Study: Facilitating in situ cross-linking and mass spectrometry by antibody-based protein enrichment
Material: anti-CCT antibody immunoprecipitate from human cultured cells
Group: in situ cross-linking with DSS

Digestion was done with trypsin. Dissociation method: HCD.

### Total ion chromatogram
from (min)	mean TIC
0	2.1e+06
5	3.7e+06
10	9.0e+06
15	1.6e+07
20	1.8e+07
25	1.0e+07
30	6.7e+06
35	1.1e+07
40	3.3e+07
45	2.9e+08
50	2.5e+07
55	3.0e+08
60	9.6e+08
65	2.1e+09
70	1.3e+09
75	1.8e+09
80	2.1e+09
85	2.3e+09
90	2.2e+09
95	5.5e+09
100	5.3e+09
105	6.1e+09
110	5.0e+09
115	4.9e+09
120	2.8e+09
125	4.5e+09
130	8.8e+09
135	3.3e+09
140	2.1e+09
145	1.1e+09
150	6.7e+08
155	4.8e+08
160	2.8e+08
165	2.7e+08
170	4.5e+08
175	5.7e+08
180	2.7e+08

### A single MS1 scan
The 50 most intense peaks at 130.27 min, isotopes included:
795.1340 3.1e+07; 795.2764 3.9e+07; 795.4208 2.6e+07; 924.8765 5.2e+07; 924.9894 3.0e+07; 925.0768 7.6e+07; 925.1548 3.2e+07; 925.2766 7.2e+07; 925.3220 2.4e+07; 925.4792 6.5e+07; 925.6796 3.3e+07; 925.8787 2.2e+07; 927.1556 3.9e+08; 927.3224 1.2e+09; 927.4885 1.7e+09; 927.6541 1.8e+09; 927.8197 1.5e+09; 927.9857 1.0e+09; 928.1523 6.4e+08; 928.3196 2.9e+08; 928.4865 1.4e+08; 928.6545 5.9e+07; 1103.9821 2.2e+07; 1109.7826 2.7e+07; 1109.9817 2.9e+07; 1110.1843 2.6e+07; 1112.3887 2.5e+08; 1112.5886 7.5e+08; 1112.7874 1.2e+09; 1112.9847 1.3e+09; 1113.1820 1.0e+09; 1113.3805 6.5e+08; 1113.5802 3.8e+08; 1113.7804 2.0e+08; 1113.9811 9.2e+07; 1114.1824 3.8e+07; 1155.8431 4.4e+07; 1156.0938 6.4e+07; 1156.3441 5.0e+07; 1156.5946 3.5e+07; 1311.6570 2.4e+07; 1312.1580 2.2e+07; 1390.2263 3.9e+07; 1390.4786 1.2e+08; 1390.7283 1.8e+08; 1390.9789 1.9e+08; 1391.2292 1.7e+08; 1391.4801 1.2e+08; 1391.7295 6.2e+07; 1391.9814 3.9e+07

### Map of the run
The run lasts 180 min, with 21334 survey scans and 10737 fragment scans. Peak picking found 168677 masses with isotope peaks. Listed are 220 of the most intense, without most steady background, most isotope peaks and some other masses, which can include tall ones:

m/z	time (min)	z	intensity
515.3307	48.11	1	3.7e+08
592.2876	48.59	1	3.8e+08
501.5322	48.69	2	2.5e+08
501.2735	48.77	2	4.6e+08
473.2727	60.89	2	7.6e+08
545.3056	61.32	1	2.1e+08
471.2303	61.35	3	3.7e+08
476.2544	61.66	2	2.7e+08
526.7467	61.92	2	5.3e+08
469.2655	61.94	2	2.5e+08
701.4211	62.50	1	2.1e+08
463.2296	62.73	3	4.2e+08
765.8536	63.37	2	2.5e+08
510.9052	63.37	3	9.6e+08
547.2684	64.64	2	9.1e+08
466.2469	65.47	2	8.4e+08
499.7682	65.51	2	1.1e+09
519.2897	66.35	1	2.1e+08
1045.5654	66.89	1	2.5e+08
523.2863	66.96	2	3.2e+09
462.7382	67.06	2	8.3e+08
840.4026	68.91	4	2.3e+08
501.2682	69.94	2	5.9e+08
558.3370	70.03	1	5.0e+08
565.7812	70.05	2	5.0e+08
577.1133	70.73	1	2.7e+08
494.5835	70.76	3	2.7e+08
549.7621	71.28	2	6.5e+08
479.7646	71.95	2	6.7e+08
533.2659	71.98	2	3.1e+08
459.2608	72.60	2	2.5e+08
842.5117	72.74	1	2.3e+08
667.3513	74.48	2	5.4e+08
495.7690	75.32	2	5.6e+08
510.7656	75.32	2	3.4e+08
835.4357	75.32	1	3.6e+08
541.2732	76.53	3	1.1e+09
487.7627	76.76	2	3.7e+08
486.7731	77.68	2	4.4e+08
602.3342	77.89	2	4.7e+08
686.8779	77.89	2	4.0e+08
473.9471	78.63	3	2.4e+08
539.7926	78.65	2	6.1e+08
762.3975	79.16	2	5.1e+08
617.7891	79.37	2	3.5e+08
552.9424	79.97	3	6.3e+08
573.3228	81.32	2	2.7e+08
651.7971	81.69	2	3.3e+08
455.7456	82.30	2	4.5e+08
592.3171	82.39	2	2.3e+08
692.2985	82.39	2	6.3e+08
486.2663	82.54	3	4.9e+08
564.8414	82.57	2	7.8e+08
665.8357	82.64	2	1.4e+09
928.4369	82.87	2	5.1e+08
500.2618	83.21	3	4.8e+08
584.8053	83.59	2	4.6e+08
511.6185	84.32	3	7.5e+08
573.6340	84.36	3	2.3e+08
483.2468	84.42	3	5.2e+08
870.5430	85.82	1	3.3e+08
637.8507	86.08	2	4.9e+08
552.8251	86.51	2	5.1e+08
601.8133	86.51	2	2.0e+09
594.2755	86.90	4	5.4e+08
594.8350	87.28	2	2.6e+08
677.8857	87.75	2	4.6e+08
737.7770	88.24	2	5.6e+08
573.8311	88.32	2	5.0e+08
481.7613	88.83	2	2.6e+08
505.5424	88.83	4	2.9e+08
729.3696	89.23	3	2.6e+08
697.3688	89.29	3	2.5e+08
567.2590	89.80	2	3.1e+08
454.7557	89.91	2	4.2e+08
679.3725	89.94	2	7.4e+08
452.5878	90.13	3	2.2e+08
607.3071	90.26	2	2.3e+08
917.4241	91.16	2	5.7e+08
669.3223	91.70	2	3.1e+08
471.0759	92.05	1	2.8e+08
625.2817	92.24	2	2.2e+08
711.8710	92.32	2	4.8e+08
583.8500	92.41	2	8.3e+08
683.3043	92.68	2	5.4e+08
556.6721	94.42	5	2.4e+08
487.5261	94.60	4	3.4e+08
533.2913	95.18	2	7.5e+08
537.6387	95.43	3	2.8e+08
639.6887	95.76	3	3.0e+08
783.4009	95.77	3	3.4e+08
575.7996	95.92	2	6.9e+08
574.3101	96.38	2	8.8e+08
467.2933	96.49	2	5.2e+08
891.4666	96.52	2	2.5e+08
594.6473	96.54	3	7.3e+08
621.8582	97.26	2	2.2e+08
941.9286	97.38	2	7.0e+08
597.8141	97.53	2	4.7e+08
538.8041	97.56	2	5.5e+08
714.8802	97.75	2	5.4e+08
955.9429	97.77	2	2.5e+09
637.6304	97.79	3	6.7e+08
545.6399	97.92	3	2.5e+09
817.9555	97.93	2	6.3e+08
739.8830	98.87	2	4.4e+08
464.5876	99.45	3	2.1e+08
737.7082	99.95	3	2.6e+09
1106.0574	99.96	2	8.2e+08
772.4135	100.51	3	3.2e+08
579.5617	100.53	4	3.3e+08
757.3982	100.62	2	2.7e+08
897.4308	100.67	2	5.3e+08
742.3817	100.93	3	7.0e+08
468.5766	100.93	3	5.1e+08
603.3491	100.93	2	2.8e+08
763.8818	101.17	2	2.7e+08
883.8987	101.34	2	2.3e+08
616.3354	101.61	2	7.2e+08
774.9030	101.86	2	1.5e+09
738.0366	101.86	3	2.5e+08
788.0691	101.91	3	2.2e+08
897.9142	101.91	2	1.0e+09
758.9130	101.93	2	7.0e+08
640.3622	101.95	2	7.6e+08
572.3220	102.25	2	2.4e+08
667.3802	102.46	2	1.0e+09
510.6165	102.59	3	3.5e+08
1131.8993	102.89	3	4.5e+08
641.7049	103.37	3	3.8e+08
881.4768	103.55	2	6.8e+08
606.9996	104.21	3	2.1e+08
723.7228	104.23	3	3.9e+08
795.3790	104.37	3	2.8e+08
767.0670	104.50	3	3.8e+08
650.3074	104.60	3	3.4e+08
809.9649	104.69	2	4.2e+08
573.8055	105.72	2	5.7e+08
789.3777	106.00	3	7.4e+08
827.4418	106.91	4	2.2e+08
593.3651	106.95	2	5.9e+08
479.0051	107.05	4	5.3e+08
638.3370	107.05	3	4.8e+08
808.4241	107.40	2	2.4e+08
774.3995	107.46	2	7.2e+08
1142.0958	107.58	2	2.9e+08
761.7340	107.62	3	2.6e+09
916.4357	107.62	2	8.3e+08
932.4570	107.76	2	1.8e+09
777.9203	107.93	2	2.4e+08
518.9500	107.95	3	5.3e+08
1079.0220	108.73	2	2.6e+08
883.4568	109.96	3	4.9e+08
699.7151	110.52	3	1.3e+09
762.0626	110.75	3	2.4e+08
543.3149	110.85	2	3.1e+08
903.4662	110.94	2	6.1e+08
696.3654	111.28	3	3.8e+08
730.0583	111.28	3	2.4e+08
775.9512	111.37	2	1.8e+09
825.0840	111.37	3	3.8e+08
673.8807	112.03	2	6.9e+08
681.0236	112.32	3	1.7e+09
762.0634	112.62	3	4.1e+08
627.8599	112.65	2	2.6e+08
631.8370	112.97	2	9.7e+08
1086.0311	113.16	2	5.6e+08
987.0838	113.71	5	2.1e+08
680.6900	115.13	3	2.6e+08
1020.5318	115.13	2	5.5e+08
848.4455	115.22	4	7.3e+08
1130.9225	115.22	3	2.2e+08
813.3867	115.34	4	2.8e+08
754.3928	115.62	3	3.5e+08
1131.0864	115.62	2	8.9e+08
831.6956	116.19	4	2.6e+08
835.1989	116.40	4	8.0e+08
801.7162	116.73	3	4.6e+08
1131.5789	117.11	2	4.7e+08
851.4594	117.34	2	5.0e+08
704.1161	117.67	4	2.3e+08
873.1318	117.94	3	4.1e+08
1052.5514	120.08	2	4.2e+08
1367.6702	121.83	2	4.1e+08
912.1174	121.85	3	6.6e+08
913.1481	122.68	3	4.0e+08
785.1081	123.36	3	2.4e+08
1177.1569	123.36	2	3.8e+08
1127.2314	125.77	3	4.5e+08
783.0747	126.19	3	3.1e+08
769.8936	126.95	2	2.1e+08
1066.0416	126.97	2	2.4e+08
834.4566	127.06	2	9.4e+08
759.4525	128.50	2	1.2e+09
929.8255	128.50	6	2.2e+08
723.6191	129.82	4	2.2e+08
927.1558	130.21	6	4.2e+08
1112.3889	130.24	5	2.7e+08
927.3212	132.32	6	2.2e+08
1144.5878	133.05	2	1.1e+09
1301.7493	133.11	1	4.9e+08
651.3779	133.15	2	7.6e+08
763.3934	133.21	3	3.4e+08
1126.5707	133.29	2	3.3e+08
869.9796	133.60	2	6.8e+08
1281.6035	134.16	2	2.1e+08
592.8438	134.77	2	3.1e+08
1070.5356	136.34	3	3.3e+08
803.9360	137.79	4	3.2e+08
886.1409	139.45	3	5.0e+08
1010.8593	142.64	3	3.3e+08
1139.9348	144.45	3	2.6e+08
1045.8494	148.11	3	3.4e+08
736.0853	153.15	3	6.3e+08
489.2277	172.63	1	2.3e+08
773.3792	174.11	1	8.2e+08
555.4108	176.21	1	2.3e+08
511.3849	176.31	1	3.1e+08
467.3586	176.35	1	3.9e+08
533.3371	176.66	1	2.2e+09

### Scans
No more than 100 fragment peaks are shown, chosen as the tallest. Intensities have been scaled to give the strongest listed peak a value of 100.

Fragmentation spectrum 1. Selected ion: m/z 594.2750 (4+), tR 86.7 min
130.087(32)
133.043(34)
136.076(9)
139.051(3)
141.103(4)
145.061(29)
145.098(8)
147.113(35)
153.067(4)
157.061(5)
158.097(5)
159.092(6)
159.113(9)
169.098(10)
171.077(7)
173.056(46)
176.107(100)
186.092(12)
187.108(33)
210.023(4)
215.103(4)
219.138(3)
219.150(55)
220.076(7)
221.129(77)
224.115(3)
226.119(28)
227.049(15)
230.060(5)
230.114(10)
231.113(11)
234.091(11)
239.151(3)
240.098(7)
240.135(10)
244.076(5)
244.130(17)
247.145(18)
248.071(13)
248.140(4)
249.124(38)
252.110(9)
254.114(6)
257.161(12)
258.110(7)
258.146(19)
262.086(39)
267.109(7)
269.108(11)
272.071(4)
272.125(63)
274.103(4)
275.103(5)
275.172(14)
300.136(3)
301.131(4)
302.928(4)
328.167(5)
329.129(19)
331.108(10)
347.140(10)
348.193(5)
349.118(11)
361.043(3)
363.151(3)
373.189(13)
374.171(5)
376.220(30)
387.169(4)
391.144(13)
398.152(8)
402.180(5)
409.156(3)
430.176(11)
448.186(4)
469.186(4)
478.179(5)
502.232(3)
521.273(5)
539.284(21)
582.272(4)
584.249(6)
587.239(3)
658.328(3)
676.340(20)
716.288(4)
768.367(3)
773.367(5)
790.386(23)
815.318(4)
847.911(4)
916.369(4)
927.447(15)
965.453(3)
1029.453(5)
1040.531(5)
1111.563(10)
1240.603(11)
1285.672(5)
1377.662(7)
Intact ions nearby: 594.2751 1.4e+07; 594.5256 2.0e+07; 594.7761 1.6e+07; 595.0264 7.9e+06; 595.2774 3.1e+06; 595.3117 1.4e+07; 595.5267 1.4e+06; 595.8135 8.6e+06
Top candidate: GDVFTC[+57.0215]SVMHEALHNHYTQK, 99%
Ions assigned: {"y(1)-NH3": 130.09, "immonium C(cam)": 133.04, "immonium Y": 136.08, "a(2)": 145.06, "y(1)": 147.11, "b(2)": 173.06, "y(5)^3+": 226.12, "a(3)": 244.13, "b(3)-H2O": 254.11, "y(2)-H2O": 257.16, "y(2)-NH3": 258.15, "b(3)": 272.13, "y(2)": 275.17, "internal-C[+57.0215]SV-H2O": 329.13, "internal-TC[+57.0215]S-H2O": 331.11, "internal-C[+57.0215]SV": 347.14, "internal-VFT": 348.19, "internal-TC[+57.0215]S": 349.12, "y(3)": 376.22, "internal-FTC[+57.0215]-H2O": 391.14, "internal-MHE": 398.15, "internal-HYT": 402.18, "internal-FTC[+57.0215]": 409.16, "internal-TC[+57.0215]SV": 448.19, "internal-MHEA": 469.19, "internal-C[+57.0215]SVM": 478.18, "b(5)-H2O": 502.23, "y(4)-H2O": 521.27, "y(4)": 539.28, "y(5)-H2O": 658.33, "y(5)": 676.34, "y(6)": 790.39, "y(14)^2+": 847.91, "y(7)": 927.45, "y(8)": 1040.53, "y(9)": 1111.56, "y(10)": 1240.60, "y(11)": 1377.66}

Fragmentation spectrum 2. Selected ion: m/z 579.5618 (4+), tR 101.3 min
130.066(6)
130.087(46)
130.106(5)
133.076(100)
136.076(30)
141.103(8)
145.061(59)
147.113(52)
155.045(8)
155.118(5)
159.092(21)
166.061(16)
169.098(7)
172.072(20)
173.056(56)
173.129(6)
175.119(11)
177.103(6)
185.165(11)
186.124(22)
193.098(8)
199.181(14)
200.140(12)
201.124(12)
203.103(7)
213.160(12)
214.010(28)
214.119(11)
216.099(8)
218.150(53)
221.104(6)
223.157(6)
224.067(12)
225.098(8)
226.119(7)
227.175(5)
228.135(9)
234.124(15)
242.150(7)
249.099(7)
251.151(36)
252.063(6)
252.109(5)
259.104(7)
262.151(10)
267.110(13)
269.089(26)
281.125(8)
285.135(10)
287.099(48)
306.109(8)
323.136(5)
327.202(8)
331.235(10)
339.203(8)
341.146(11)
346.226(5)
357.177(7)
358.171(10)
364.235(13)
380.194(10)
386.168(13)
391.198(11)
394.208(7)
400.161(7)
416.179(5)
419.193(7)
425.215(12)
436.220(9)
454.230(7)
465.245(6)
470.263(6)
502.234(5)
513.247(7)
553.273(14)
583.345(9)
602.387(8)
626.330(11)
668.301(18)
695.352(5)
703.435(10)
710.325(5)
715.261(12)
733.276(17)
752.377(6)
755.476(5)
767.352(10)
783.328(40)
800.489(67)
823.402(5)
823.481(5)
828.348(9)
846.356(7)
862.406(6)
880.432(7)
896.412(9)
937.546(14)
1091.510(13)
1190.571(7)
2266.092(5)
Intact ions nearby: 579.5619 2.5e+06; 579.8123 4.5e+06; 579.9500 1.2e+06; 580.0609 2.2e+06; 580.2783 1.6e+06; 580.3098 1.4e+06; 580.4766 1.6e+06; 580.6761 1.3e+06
Top candidate: DGNVLLHEMQIQHPTASLIAK, 99%
Ions assigned: {"y(1)-NH3": 130.09, "a(2)": 145.06, "y(1)": 147.11, "b(2)-H2O": 155.05, "b(2)": 173.06, "y(2)-H2O": 200.14, "y(2)-NH3": 201.12, "y(2)": 218.15, "a(3)": 259.10, "b(3)-H2O": 269.09, "b(3)": 287.10, "internal-NVL": 327.20, "y(3)": 331.24, "internal-PTAS": 357.18, "a(4)": 358.17, "internal-LLH": 364.24, "internal-LHE": 380.19, "b(4)": 386.17, "internal-PTASL": 470.26, "internal-EMQI": 502.23, "internal-PTASLI": 583.35, "y(6)": 602.39, "y(7)": 703.44, "y(8)": 800.49, "y(9)": 937.55}

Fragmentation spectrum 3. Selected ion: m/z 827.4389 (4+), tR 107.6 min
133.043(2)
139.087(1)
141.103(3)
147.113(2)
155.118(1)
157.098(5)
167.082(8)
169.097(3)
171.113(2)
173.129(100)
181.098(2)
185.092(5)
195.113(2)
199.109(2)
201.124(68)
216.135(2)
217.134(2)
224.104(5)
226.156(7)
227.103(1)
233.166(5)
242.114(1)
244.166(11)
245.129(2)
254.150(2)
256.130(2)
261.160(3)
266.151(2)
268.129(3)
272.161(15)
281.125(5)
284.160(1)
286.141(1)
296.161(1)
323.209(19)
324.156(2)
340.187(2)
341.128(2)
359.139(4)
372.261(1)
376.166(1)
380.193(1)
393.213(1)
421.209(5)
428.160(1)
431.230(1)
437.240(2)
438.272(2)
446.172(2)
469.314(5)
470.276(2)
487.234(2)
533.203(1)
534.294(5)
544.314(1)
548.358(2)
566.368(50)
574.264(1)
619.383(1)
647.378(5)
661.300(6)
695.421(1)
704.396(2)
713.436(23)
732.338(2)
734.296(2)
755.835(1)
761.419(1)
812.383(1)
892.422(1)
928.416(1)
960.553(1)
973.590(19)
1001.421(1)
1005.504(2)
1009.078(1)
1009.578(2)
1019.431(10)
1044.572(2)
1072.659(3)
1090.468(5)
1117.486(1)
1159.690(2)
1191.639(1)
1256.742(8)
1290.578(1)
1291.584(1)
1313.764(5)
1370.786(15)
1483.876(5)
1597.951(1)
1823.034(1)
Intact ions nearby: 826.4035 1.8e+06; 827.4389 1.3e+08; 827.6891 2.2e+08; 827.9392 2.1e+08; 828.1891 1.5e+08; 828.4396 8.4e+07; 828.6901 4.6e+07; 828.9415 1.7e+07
Top candidate: TVAPSTC[+57.0215]SKPTC[+57.0215]PPPELLGGPSVFIFPPKPK, 99%
Ions assigned: {"immonium C(cam)": 133.04, "internal-AP-CO": 141.10, "y(1)": 147.11, "internal-PS-CO": 157.10, "internal-PS-H2O": 167.08, "internal-AP": 169.10, "internal-VA": 171.11, "a(2)": 173.13, "internal-PT-H2O": 181.10, "internal-PS": 185.09, "internal-PP": 195.11, "internal-PT": 199.11, "b(2)": 201.12, "internal-SK": 216.14, "internal-FP-CO": 217.13, "internal-GPS-H2O": 224.10, "y(2)-H2O": 226.16, "internal-PE": 227.10, "internal-FI-CO": 233.17, "internal-GPS": 242.11, "y(2)": 244.17, "internal-FP": 245.13, "b(3)-H2O": 254.15, "internal-APS": 256.13, "internal-FI": 261.16, "internal-PSV-H2O": 266.15, "internal-PST-H2O": 268.13, "b(3)": 272.16, "internal-PSV": 284.16, "internal-PST": 286.14, "internal-PPK": 323.21, "internal-PPE": 324.16, "internal-PEL": 340.19, "internal-PTC[+57.0215]-H2O": 341.13, "internal-PTC[+57.0215]": 359.14, "y(3)": 372.26, "internal-C[+57.0215]SK": 376.17, "internal-PPPE": 421.21, "internal-PSVF": 431.23, "internal-PPEL": 437.24, "internal-PSTC[+57.0215]": 446.17, "y(4)": 469.31, "internal-FPPK": 470.28, "internal-KPTC[+57.0215]": 487.23, "internal-PSTC[+57.0215]S": 533.20, "internal-PPPEL": 534.29, "internal-PSVFI": 544.31, "y(5)": 566.37, "internal-PPPELL": 647.38, "internal-PSTC[+57.0215]SK": 661.30, "y(6)": 713.44, "y(18)^2+": 960.55, "y(8)": 973.59, "y(19)^2+": 1009.08, "y(19)^2+ 13C": 1009.58, "y(9)": 1072.66, "y(10)": 1159.69, "y(11)": 1256.74, "b(12)": 1290.58, "b(12) 13C": 1291.58, "y(12)": 1313.76, "y(13)": 1370.79, "y(14)": 1483.88}

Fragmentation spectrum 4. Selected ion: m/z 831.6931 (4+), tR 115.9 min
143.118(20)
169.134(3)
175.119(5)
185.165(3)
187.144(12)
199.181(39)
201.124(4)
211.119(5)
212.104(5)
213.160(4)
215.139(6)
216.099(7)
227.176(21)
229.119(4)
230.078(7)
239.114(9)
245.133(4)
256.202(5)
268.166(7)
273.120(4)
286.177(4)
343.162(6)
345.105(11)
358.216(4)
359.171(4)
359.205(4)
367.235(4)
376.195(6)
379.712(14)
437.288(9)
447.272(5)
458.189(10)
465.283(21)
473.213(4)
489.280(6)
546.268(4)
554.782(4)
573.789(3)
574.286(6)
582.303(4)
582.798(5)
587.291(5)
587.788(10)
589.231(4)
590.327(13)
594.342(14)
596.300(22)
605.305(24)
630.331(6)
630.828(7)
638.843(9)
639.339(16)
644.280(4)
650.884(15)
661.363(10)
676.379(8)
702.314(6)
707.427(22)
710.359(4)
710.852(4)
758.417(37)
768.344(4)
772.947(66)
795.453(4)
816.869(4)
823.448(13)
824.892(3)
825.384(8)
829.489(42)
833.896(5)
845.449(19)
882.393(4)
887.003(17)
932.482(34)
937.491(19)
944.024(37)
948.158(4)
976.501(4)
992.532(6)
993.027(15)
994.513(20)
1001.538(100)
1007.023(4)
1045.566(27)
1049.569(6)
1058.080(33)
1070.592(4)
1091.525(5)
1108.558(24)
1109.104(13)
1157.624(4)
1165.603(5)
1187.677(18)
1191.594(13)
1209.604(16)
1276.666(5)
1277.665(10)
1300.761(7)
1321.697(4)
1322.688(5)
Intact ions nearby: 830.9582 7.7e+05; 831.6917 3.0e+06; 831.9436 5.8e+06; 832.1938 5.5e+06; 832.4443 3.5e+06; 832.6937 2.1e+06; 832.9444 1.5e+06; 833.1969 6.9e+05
Top candidate: IITHPNFNGNTLDNDIMLIK[+14.0157]LSSPATLNSR, 90%
Ions assigned: {"y(1)": 175.12, "internal-IT-CO": 187.14, "a(2)": 199.18, "internal-LS": 201.12, "internal-TH-CO": 211.12, "internal-PN": 212.10, "internal-IT": 215.14, "internal-NT": 216.10, "b(2)": 227.18, "internal-LD": 229.12, "internal-DN": 230.08, "internal-TH": 239.11, "internal-IM": 245.13, "internal-IK[+14.0157]": 256.20, "internal-ATL-H2O": 268.17, "internal-GNT": 273.12, "internal-ATL": 286.18, "internal-LDN": 343.16, "internal-DND": 345.11, "internal-IML": 358.22, "y(3)-NH3": 359.17, "y(3)": 376.20, "y(7)^2+": 379.71, "a(4)": 437.29, "b(4)-H2O": 447.27, "internal-LDND": 458.19, "b(4)": 465.28, "internal-PNFN": 473.21, "y(4)": 489.28, "b(10)-NH3^2+": 546.27, "b(10)^2+": 554.78, "y(5)": 590.33, "y(11)^2+": 594.34, "b(11)-H2O^2+": 596.30, "b(11)^2+": 605.31, "internal-PNFNGN": 644.28, "y(12)^2+": 650.88, "y(6)": 661.36, "b(6)": 676.38, "y(13)^2+": 707.43, "b(13)-H2O^2+": 710.36, "b(13)-NH3^2+": 710.85, "y(7)": 758.42, "y(14)^2+": 772.95, "a(7)": 795.45, "b(7)": 823.45, "b(15)-H2O^2+": 824.89, "b(15)-NH3^2+": 825.38, "y(15)^2+": 829.49, "b(15)^2+": 833.90, "y(8)": 845.45, "y(16)^2+": 887.00, "y(9)": 932.48, "b(8)": 937.49, "y(17)^2+": 944.02, "b(9)-H2O": 976.50, "y(18)-H2O^2+": 992.53, "y(18)-NH3^2+": 993.03, "b(9)": 994.51, "y(18)^2+": 1001.54, "y(10)": 1045.57, "y(19)-NH3^2+": 1049.57, "y(19)^2+": 1058.08, "b(10)-NH3": 1091.53, "b(10)": 1108.56, "y(11)": 1187.68, "b(11)-H2O": 1191.59, "b(11)": 1209.60, "y(12)": 1300.76, "b(12)": 1322.69}

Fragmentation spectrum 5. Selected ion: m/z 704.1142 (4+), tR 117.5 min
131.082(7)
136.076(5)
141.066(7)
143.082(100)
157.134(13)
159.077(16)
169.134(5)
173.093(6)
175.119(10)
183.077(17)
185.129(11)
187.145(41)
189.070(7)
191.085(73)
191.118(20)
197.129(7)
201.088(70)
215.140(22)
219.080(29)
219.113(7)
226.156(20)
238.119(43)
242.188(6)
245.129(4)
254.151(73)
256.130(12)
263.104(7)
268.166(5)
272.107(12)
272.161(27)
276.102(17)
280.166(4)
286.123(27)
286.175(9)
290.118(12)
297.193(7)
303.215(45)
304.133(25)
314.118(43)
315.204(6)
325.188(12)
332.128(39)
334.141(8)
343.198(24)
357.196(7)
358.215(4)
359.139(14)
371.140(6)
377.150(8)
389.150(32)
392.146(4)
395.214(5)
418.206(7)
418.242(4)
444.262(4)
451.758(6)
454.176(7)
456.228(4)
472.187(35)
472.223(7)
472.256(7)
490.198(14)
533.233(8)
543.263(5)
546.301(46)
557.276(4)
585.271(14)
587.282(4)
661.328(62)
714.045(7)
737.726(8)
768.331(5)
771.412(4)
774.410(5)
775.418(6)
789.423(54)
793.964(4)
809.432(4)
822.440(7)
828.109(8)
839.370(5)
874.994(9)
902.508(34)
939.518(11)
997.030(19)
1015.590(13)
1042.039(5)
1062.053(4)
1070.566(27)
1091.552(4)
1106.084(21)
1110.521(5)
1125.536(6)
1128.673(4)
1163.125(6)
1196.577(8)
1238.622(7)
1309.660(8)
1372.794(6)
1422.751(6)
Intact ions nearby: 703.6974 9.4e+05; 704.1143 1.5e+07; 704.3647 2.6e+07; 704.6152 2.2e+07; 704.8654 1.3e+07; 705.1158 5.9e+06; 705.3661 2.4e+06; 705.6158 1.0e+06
Top candidate: [+42.0106]-ASMGTLAFDEYGRPFLIIKDQDRK, 99%
Ions assigned: {"internal-GT-CO": 131.08, "immonium Y": 136.08, "internal-GT-H2O": 141.07, "internal-LA-CO": 157.13, "internal-GT": 159.08, "a(2)": 173.09, "b(2)-H2O": 183.08, "internal-LA": 185.13, "internal-TL-CO": 187.15, "internal-MG": 189.07, "internal-SM-CO": 191.09, "internal-AF-CO": 191.12, "internal-TL-H2O": 197.13, "b(2)": 201.09, "internal-TL": 215.14, "internal-SM": 219.08, "internal-AF": 219.11, "internal-IK": 242.19, "internal-PF": 245.13, "internal-GTL-H2O": 254.15, "internal-FD": 263.10, "internal-TLA-H2O": 268.17, "internal-MGT-H2O": 272.11, "internal-GTL": 272.16, "internal-SMG": 276.10, "internal-TLA": 286.18, "internal-MGT": 290.12, "y(2)": 303.22, "a(3)": 304.13, "b(3)-H2O": 314.12, "b(3)": 332.13, "internal-AFD": 334.14, "internal-GTLA": 343.20, "internal-PFL": 358.22, "b(4)-H2O": 371.14, "internal-SMGT": 377.15, "b(4)": 389.15, "internal-FDE": 392.15, "y(6)^2+": 395.21, "y(3)": 418.24, "y(7)^2+": 451.76, "b(5)-H2O": 472.19, "b(5)": 490.20, "y(4)": 546.30, "b(6)-H2O": 585.27, "y(5)": 661.33, "y(17)^3+": 714.05, "y(18)^3+": 737.73, "y(6)-H2O": 771.41, "y(19)^3+": 775.42, "y(6)": 789.42, "y(21)^3+": 828.11, "y(14)^2+": 874.99, "y(7)": 902.51, "y(15)^2+": 939.52, "y(16)^2+": 997.03, "y(8)": 1015.59, "y(17)-NH3^2+": 1062.05, "y(17)^2+": 1070.57, "y(18)^2+": 1106.08, "y(9)": 1128.67, "y(11)": 1372.79}

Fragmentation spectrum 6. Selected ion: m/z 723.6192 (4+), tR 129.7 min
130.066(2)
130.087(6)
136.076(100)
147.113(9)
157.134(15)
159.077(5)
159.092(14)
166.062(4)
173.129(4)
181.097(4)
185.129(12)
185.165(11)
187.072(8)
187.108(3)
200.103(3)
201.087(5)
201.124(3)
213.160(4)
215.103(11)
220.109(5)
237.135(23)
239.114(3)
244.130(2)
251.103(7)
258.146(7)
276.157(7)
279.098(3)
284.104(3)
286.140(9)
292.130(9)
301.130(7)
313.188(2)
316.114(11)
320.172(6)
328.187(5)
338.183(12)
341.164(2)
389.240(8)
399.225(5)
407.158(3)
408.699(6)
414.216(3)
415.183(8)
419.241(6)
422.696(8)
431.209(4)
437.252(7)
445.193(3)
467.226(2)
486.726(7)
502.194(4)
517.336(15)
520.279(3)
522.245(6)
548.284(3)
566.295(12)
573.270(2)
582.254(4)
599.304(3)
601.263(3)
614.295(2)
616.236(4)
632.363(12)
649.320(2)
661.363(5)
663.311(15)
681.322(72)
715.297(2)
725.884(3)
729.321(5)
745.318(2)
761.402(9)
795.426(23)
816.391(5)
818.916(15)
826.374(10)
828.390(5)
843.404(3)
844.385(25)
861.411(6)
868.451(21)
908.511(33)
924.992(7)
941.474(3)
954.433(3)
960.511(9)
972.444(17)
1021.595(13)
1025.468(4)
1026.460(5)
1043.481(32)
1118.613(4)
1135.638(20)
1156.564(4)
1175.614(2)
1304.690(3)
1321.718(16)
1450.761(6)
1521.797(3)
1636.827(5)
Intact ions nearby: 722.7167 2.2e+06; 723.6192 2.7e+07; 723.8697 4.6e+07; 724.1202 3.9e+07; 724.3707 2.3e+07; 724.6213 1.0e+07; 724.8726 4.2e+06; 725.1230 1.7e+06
Top candidate: VHTVEDYQAIVDAEWNILYDKLEK, 95%
Ions assigned: {"y(1)-NH3": 130.09, "immonium Y": 136.08, "y(1)": 147.11, "internal-AI-CO": 157.13, "internal-DA-CO": 159.08, "immonium W": 159.09, "internal-TV-CO": 173.13, "internal-AI": 185.13, "internal-IV-CO": 185.17, "internal-DA": 187.07, "internal-VD-CO": 187.11, "internal-QA": 200.10, "internal-AE": 201.09, "internal-TV": 201.12, "internal-IV": 213.16, "internal-VD": 215.10, "b(2)": 237.14, "internal-HT": 239.11, "internal-DK": 244.13, "internal-DY-CO": 251.10, "y(2)-H2O": 258.15, "y(2)": 276.16, "internal-DY": 279.10, "internal-VDA": 286.14, "internal-YQ": 292.13, "internal-WN": 301.13, "internal-QAI": 313.19, "internal-DAE": 316.11, "b(3)-H2O": 320.17, "internal-IVD": 328.19, "b(3)": 338.18, "b(6)^2+": 341.16, "y(3)": 389.24, "internal-AIVD": 399.23, "internal-DYQ": 407.16, "internal-WNI": 414.22, "internal-VDAE": 415.18, "b(4)-H2O": 419.24, "b(7)^2+": 422.70, "b(4)": 437.25, "internal-TVED": 445.19, "internal-HTVE": 467.23, "b(8)^2+": 486.73, "internal-DAEW": 502.19, "y(4)": 517.34, "internal-LYDK": 520.28, "b(9)^2+": 522.25, "b(5)-H2O": 548.28, "b(5)": 566.30, "y(5)": 632.36, "y(10)^2+": 661.36, "b(6)-H2O": 663.31, "b(6)": 681.32, "y(11)^2+": 725.88, "y(12)^2+": 761.40, "y(6)": 795.43, "a(7)": 816.39, "y(13)^2+": 818.92, "b(7)-H2O": 826.37, "b(7)": 844.39, "y(14)^2+": 868.45, "y(7)": 908.51, "y(15)^2+": 924.99, "b(8)-H2O": 954.43, "y(16)^2+": 960.51, "b(8)": 972.44, "y(8)": 1021.60, "b(9)-H2O": 1025.47, "b(9)-NH3": 1026.46, "b(9)": 1043.48, "y(9)-NH3": 1118.61, "y(9)": 1135.64, "b(10)": 1156.56, "y(10)-NH3": 1304.69, "y(10)": 1321.72, "y(11)": 1450.76, "y(12)": 1521.80, "y(13)": 1636.83}

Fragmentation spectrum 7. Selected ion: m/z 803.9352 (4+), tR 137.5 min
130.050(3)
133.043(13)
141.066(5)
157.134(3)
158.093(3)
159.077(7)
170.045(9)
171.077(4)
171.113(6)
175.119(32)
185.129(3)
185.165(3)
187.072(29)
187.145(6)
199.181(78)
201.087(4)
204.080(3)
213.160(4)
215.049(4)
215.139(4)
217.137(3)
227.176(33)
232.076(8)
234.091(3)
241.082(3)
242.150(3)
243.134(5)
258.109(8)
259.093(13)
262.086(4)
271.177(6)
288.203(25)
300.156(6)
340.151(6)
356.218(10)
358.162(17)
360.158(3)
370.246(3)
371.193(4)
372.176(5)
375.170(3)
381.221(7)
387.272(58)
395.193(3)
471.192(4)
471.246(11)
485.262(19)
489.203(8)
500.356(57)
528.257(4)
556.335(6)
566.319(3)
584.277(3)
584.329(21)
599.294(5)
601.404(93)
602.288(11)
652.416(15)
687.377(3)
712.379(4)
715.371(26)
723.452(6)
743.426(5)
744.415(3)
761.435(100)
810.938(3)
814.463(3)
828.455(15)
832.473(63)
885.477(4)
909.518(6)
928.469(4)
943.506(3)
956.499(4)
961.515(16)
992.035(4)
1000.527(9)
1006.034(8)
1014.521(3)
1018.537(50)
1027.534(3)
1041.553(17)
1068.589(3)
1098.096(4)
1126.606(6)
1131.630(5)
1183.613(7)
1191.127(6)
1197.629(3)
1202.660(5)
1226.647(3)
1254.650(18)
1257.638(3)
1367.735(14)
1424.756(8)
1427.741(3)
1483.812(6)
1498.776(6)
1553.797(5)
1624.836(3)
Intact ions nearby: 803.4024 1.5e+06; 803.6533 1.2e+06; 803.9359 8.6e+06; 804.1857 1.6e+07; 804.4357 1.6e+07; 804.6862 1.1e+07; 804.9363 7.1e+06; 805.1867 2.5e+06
Top candidate: LIEEVMIGEDKLIHFSGVALGEAC[+57.0215]TIVLR, 99%
Ions assigned: {"immonium C(cam)": 133.04, "internal-AL-CO": 157.13, "y(1)-NH3": 158.09, "internal-GE-CO": 159.08, "internal-IG": 171.11, "y(1)": 175.12, "internal-AL": 185.13, "internal-IV-CO": 185.17, "internal-GE": 187.07, "internal-TI-CO": 187.15, "a(2)": 199.18, "internal-EA": 201.09, "internal-AC[+57.0215]-CO": 204.08, "internal-IV": 213.16, "internal-TI": 215.14, "b(2)": 227.18, "internal-AC[+57.0215]": 232.08, "internal-C[+57.0215]T-CO": 234.09, "internal-EE-H2O": 241.08, "internal-ALG": 242.15, "internal-IE": 243.13, "internal-GEA": 258.11, "internal-EE": 259.09, "internal-C[+57.0215]T": 262.09, "y(2)-NH3": 271.18, "y(2)": 288.20, "internal-IGE": 300.16, "internal-EEV-H2O": 340.15, "b(3)": 356.22, "internal-EEV": 358.16, "internal-EVM": 360.16, "y(3)-NH3": 370.25, "internal-ALGE": 371.19, "internal-IEE": 372.18, "internal-C[+57.0215]TI": 375.17, "y(6)^2+": 381.22, "y(3)": 387.27, "internal-IEEV": 471.25, "b(4)": 485.26, "internal-EEVM": 489.20, "y(4)": 500.36, "a(5)": 556.34, "y(10)^2+": 566.32, "b(5)": 584.33, "y(5)": 601.40, "a(6)": 687.38, "b(6)": 715.37, "y(6)-H2O": 743.43, "y(6)-NH3": 744.42, "y(6)": 761.44, "b(14)^2+": 810.94, "y(7)-H2O": 814.46, "b(7)": 828.46, "y(7)": 832.47, "b(8)": 885.48, "y(8)-H2O": 943.51, "b(17)^2+": 956.50, "y(8)": 961.52, "y(9)-H2O": 1000.53, "b(18)^2+": 1006.03, "b(9)": 1014.52, "y(9)": 1018.54, "b(19)^2+": 1041.55, "b(20)^2+": 1098.10, "b(21)^2+": 1126.61, "y(10)": 1131.63, "b(22)^2+": 1191.13, "y(11)": 1202.66, "b(23)^2+": 1226.65, "b(11)": 1257.64, "b(13)": 1483.81}

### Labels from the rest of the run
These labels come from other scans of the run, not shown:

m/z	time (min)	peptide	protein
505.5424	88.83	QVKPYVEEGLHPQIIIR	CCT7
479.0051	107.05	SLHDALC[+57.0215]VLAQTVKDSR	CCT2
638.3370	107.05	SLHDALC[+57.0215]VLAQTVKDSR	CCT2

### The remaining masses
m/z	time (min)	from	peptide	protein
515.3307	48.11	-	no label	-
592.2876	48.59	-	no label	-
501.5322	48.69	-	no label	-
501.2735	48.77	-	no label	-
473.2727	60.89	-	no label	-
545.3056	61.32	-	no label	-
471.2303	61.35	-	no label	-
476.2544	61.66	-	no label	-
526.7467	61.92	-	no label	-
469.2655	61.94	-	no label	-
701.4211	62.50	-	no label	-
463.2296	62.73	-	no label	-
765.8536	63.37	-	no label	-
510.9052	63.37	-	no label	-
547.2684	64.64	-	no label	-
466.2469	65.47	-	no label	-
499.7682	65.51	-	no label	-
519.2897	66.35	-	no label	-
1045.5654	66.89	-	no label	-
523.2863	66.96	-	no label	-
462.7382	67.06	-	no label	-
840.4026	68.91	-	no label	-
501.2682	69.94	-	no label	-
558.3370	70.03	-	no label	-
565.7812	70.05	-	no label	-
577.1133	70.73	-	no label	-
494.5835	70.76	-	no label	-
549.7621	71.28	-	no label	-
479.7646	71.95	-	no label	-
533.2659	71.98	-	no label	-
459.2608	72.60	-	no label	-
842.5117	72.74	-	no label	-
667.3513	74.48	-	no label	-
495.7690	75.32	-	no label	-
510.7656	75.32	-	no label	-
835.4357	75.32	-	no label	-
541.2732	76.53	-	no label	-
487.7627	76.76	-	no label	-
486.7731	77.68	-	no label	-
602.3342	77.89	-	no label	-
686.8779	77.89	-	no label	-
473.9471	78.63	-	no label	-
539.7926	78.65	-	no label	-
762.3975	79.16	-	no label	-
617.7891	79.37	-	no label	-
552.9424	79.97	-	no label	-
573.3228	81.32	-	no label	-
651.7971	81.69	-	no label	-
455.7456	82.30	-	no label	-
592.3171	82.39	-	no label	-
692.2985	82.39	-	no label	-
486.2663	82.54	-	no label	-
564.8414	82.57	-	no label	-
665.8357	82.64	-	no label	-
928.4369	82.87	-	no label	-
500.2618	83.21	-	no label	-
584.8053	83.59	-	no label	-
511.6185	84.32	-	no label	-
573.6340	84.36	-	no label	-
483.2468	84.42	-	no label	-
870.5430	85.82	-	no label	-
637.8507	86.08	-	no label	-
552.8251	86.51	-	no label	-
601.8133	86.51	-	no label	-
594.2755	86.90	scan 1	GDVFTC[+57.0215]SVMHEALHNHYTQK	-
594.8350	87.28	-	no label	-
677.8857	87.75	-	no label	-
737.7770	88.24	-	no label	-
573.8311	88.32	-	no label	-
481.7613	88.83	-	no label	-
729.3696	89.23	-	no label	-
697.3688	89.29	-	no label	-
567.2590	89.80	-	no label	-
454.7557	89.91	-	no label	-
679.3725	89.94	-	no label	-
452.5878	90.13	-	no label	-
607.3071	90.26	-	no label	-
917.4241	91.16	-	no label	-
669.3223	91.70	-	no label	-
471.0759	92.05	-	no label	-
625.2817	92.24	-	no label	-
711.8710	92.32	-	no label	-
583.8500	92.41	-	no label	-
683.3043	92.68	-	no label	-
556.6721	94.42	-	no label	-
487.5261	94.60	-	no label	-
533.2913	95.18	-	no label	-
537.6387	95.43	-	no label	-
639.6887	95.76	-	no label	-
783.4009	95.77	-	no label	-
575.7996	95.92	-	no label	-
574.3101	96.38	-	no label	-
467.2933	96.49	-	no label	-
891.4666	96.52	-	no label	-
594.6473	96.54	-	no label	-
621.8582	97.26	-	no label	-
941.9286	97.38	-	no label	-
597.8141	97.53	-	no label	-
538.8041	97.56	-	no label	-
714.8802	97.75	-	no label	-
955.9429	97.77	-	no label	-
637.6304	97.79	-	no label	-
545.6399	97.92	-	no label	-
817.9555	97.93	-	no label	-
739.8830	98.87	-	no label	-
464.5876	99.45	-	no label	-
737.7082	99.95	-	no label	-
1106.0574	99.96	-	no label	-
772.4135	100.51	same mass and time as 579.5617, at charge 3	DGNVLLHEMQIQHPTASLIAK	CCT6A
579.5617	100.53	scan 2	DGNVLLHEMQIQHPTASLIAK	CCT6A
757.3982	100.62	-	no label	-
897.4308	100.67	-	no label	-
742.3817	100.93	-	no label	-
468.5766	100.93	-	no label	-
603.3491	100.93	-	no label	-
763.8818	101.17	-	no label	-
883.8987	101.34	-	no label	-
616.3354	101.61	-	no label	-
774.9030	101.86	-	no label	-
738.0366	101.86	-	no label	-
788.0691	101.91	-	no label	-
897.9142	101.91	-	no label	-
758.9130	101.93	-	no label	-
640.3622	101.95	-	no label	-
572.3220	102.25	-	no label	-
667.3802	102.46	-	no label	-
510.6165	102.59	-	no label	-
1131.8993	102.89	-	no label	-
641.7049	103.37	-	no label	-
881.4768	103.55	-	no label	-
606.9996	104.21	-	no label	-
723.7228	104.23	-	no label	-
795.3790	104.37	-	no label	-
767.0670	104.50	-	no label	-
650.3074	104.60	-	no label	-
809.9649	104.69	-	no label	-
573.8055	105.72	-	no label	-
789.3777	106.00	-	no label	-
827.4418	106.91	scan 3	TVAPSTC[+57.0215]SKPTC[+57.0215]PPPELLGGPSVFIFPPKPK	-
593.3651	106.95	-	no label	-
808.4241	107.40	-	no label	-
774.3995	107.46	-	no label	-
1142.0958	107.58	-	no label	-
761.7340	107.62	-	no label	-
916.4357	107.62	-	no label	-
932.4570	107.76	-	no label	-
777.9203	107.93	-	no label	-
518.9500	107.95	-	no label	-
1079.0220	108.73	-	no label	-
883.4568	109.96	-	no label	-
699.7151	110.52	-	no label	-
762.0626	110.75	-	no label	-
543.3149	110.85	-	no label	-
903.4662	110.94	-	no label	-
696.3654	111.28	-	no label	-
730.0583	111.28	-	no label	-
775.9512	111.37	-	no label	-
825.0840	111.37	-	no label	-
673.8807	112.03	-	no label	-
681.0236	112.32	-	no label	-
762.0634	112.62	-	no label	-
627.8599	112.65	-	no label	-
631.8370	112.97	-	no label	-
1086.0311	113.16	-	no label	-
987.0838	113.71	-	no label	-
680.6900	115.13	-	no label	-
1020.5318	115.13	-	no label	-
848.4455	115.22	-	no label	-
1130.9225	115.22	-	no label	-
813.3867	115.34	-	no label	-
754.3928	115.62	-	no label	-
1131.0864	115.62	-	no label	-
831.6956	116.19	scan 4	IITHPNFNGNTLDNDIMLIK[+14.0157]LSSPATLNSR	Trypsin (P00761) of Sus scrofa, a contaminant
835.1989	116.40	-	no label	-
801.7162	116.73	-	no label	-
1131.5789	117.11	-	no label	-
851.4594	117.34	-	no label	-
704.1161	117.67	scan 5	[+42.0106]-ASMGTLAFDEYGRPFLIIKDQDRK	CCT5
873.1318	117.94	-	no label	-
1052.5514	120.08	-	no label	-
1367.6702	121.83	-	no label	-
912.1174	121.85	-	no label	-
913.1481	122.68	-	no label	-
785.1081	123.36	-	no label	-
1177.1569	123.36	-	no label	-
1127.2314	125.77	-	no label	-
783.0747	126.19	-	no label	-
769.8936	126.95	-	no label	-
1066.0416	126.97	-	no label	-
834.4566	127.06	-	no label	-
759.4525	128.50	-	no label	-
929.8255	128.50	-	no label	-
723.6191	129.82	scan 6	VHTVEDYQAIVDAEWNILYDKLEK	CCT7
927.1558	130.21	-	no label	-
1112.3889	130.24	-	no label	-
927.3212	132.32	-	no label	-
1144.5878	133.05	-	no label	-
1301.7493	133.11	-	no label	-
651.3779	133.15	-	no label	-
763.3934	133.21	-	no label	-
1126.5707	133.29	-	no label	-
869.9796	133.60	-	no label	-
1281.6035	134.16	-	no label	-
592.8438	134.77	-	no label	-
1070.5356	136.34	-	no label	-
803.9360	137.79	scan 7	LIEEVMIGEDKLIHFSGVALGEAC[+57.0215]TIVLR	CCT2
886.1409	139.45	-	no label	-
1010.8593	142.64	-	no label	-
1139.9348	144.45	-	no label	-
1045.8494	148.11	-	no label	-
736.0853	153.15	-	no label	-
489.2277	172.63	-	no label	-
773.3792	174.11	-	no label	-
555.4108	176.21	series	likely a PEG-type polymer or detergent, one of a series 44.026 Da apart in neutral mass	-
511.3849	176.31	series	likely a PEG-type polymer or detergent, one of a series 44.026 Da apart in neutral mass	-
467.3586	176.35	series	likely a PEG-type polymer or detergent, one of a series 44.026 Da apart in neutral mass	-
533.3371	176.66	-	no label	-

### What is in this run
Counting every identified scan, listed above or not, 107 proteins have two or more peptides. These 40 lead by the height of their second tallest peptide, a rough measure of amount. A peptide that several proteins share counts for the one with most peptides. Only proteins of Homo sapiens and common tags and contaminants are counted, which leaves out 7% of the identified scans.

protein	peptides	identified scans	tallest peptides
T-complex protein 1 subunit beta (CCT2, P78371)	8	44	5.3e+08 3.2e+08 1.7e+08
T-complex protein 1 subunit eta (CCT7, Q99832)	12	24	2.9e+08 2.2e+08 4.6e+07
T-complex protein 1 subunit zeta (CCT6A, P40227)	7	13	3.3e+08 1.9e+08 6.4e+07
T-complex protein 1 subunit gamma (CCT3, P49368)	7	16	1.5e+08 1.4e+08 9.9e+07
T-complex protein 1 subunit epsilon (CCT5, P48643)	9	22	2.3e+08 1.1e+08 8.8e+07
T-complex protein 1 subunit theta (CCT8, P50990)	7	18	5.1e+07 4.2e+07 4.1e+07
T-complex protein 1 subunit alpha (TCP1, P17987)	5	11	3.9e+07 3.0e+07 2.8e+07
Actin, cytoplasmic 1 (ACTB, P60709) (or a close relative)	3	5	1.0e+08 2.8e+07 2.9e+06
Tubulin beta chain (TUBB, P07437)	5	6	3.2e+07 2.4e+07 4.9e+06
Trypsin (P00761, Sus scrofa), a common contaminant	3	10	2.6e+08 2.0e+07 3.8e+06
Immunoglobulin G-binding protein A (spa, P38507, Staphylococcus aureus), a common contaminant	7	7	3.0e+07 2.0e+07 6.5e+06
Keratin, type I cytoskeletal 19 (KRT19, P08727)	3	3	1.9e+07 1.5e+07 4.9e+06
Histone-binding protein RBBP4 (RBBP4, Q09028)	5	5	1.7e+07 1.4e+07 4.1e+06
Sorting nexin-18 (SNX18, Q96RF0)	4	4	1.2e+07 1.2e+07 4.0e+06
Heat shock protein HSP 90-alpha (HSP90AA1, P07900)	5	5	1.7e+07 1.1e+07 2.7e+06
Alpha-enolase (ENO1, P06733)	3	3	2.2e+07 1.1e+07 9.0e+06
Alpha-actinin-4 (ACTN4, O43707)	6	6	1.1e+07 1.0e+07 2.4e+06
Albumin (ALB, P02769, Bos taurus), a common contaminant	13	13	1.3e+07 9.8e+06 9.5e+06
Aldo-keto reductase family 1 member B1 (AKR1B1, P15121)	5	5	1.1e+07 8.7e+06 4.7e+06
Heat shock cognate 71 kDa protein (HSPA8, P11142)	2	2	1.2e+07 7.8e+06
Protein ZNRD2 (ZNRD2, O60232)	3	3	1.3e+07 7.4e+06 4.5e+06
T-complex protein 1 subunit delta (CCT4, P50991)	5	17	1.4e+07 6.7e+06 4.2e+06
Glucose-6-phosphate 1-dehydrogenase (G6PD, P11413)	4	5	7.3e+06 6.3e+06 5.8e+06
Tubulin alpha-1A chain (TUBA1A, Q71U36) (or a close relative)	4	4	9.2e+06 6.1e+06 3.7e+06
Cytoplasmic dynein 1 heavy chain 1 (DYNC1H1, Q14204)	9	9	5.6e+06 4.8e+06 2.2e+06
Fructose-bisphosphate aldolase A (ALDOA, P04075)	2	3	7.4e+06 4.7e+06
Endoplasmin (HSP90B1, P14625)	6	6	9.2e+06 4.3e+06 3.4e+06
Histone-binding protein RBBP7 (RBBP7, Q16576)	3	3	8.1e+06 4.2e+06 1.1e+06
Polypyrimidine tract-binding protein 1 (PTBP1, P26599)	2	3	5.5e+06 4.0e+06
L-lactate dehydrogenase A chain (LDHA, P00338)	3	4	1.8e+07 3.8e+06 2.8e+06
Keratin, type II cytoskeletal 8 (KRT8, P05787)	3	3	1.6e+07 3.5e+06 2.8e+06
Elongation factor 1-alpha 1 (EEF1A1, P68104) (or a close relative)	2	2	8.0e+06 3.4e+06
Large ribosomal subunit protein uL4 (RPL4, P36578)	3	3	3.3e+06 3.3e+06 1.6e+06
Myosin-9 (MYH9, P35579)	6	6	3.9e+06 3.2e+06 2.4e+06
Peroxiredoxin-1 (PRDX1, Q06830)	2	2	1.2e+07 3.2e+06
Filamin-B (FLNB, O75369)	6	6	7.9e+06 3.1e+06 2.7e+06
60 kDa heat shock protein, mitochondrial (HSPD1, P10809)	4	4	4.4e+06 3.1e+06 1.6e+06
Aldo-keto reductase family 1 member B10 (AKR1B10, O60218)	2	2	3.7e+06 3.1e+06
Heat shock 70 kDa protein 1A (HSPA1A, P0DMV8)	6	6	4.1e+06 2.9e+06 2.1e+06
Heterogeneous nuclear ribonucleoprotein A3 (HNRNPA3, P51991)	4	4	1.3e+07 2.9e+06 2.5e+06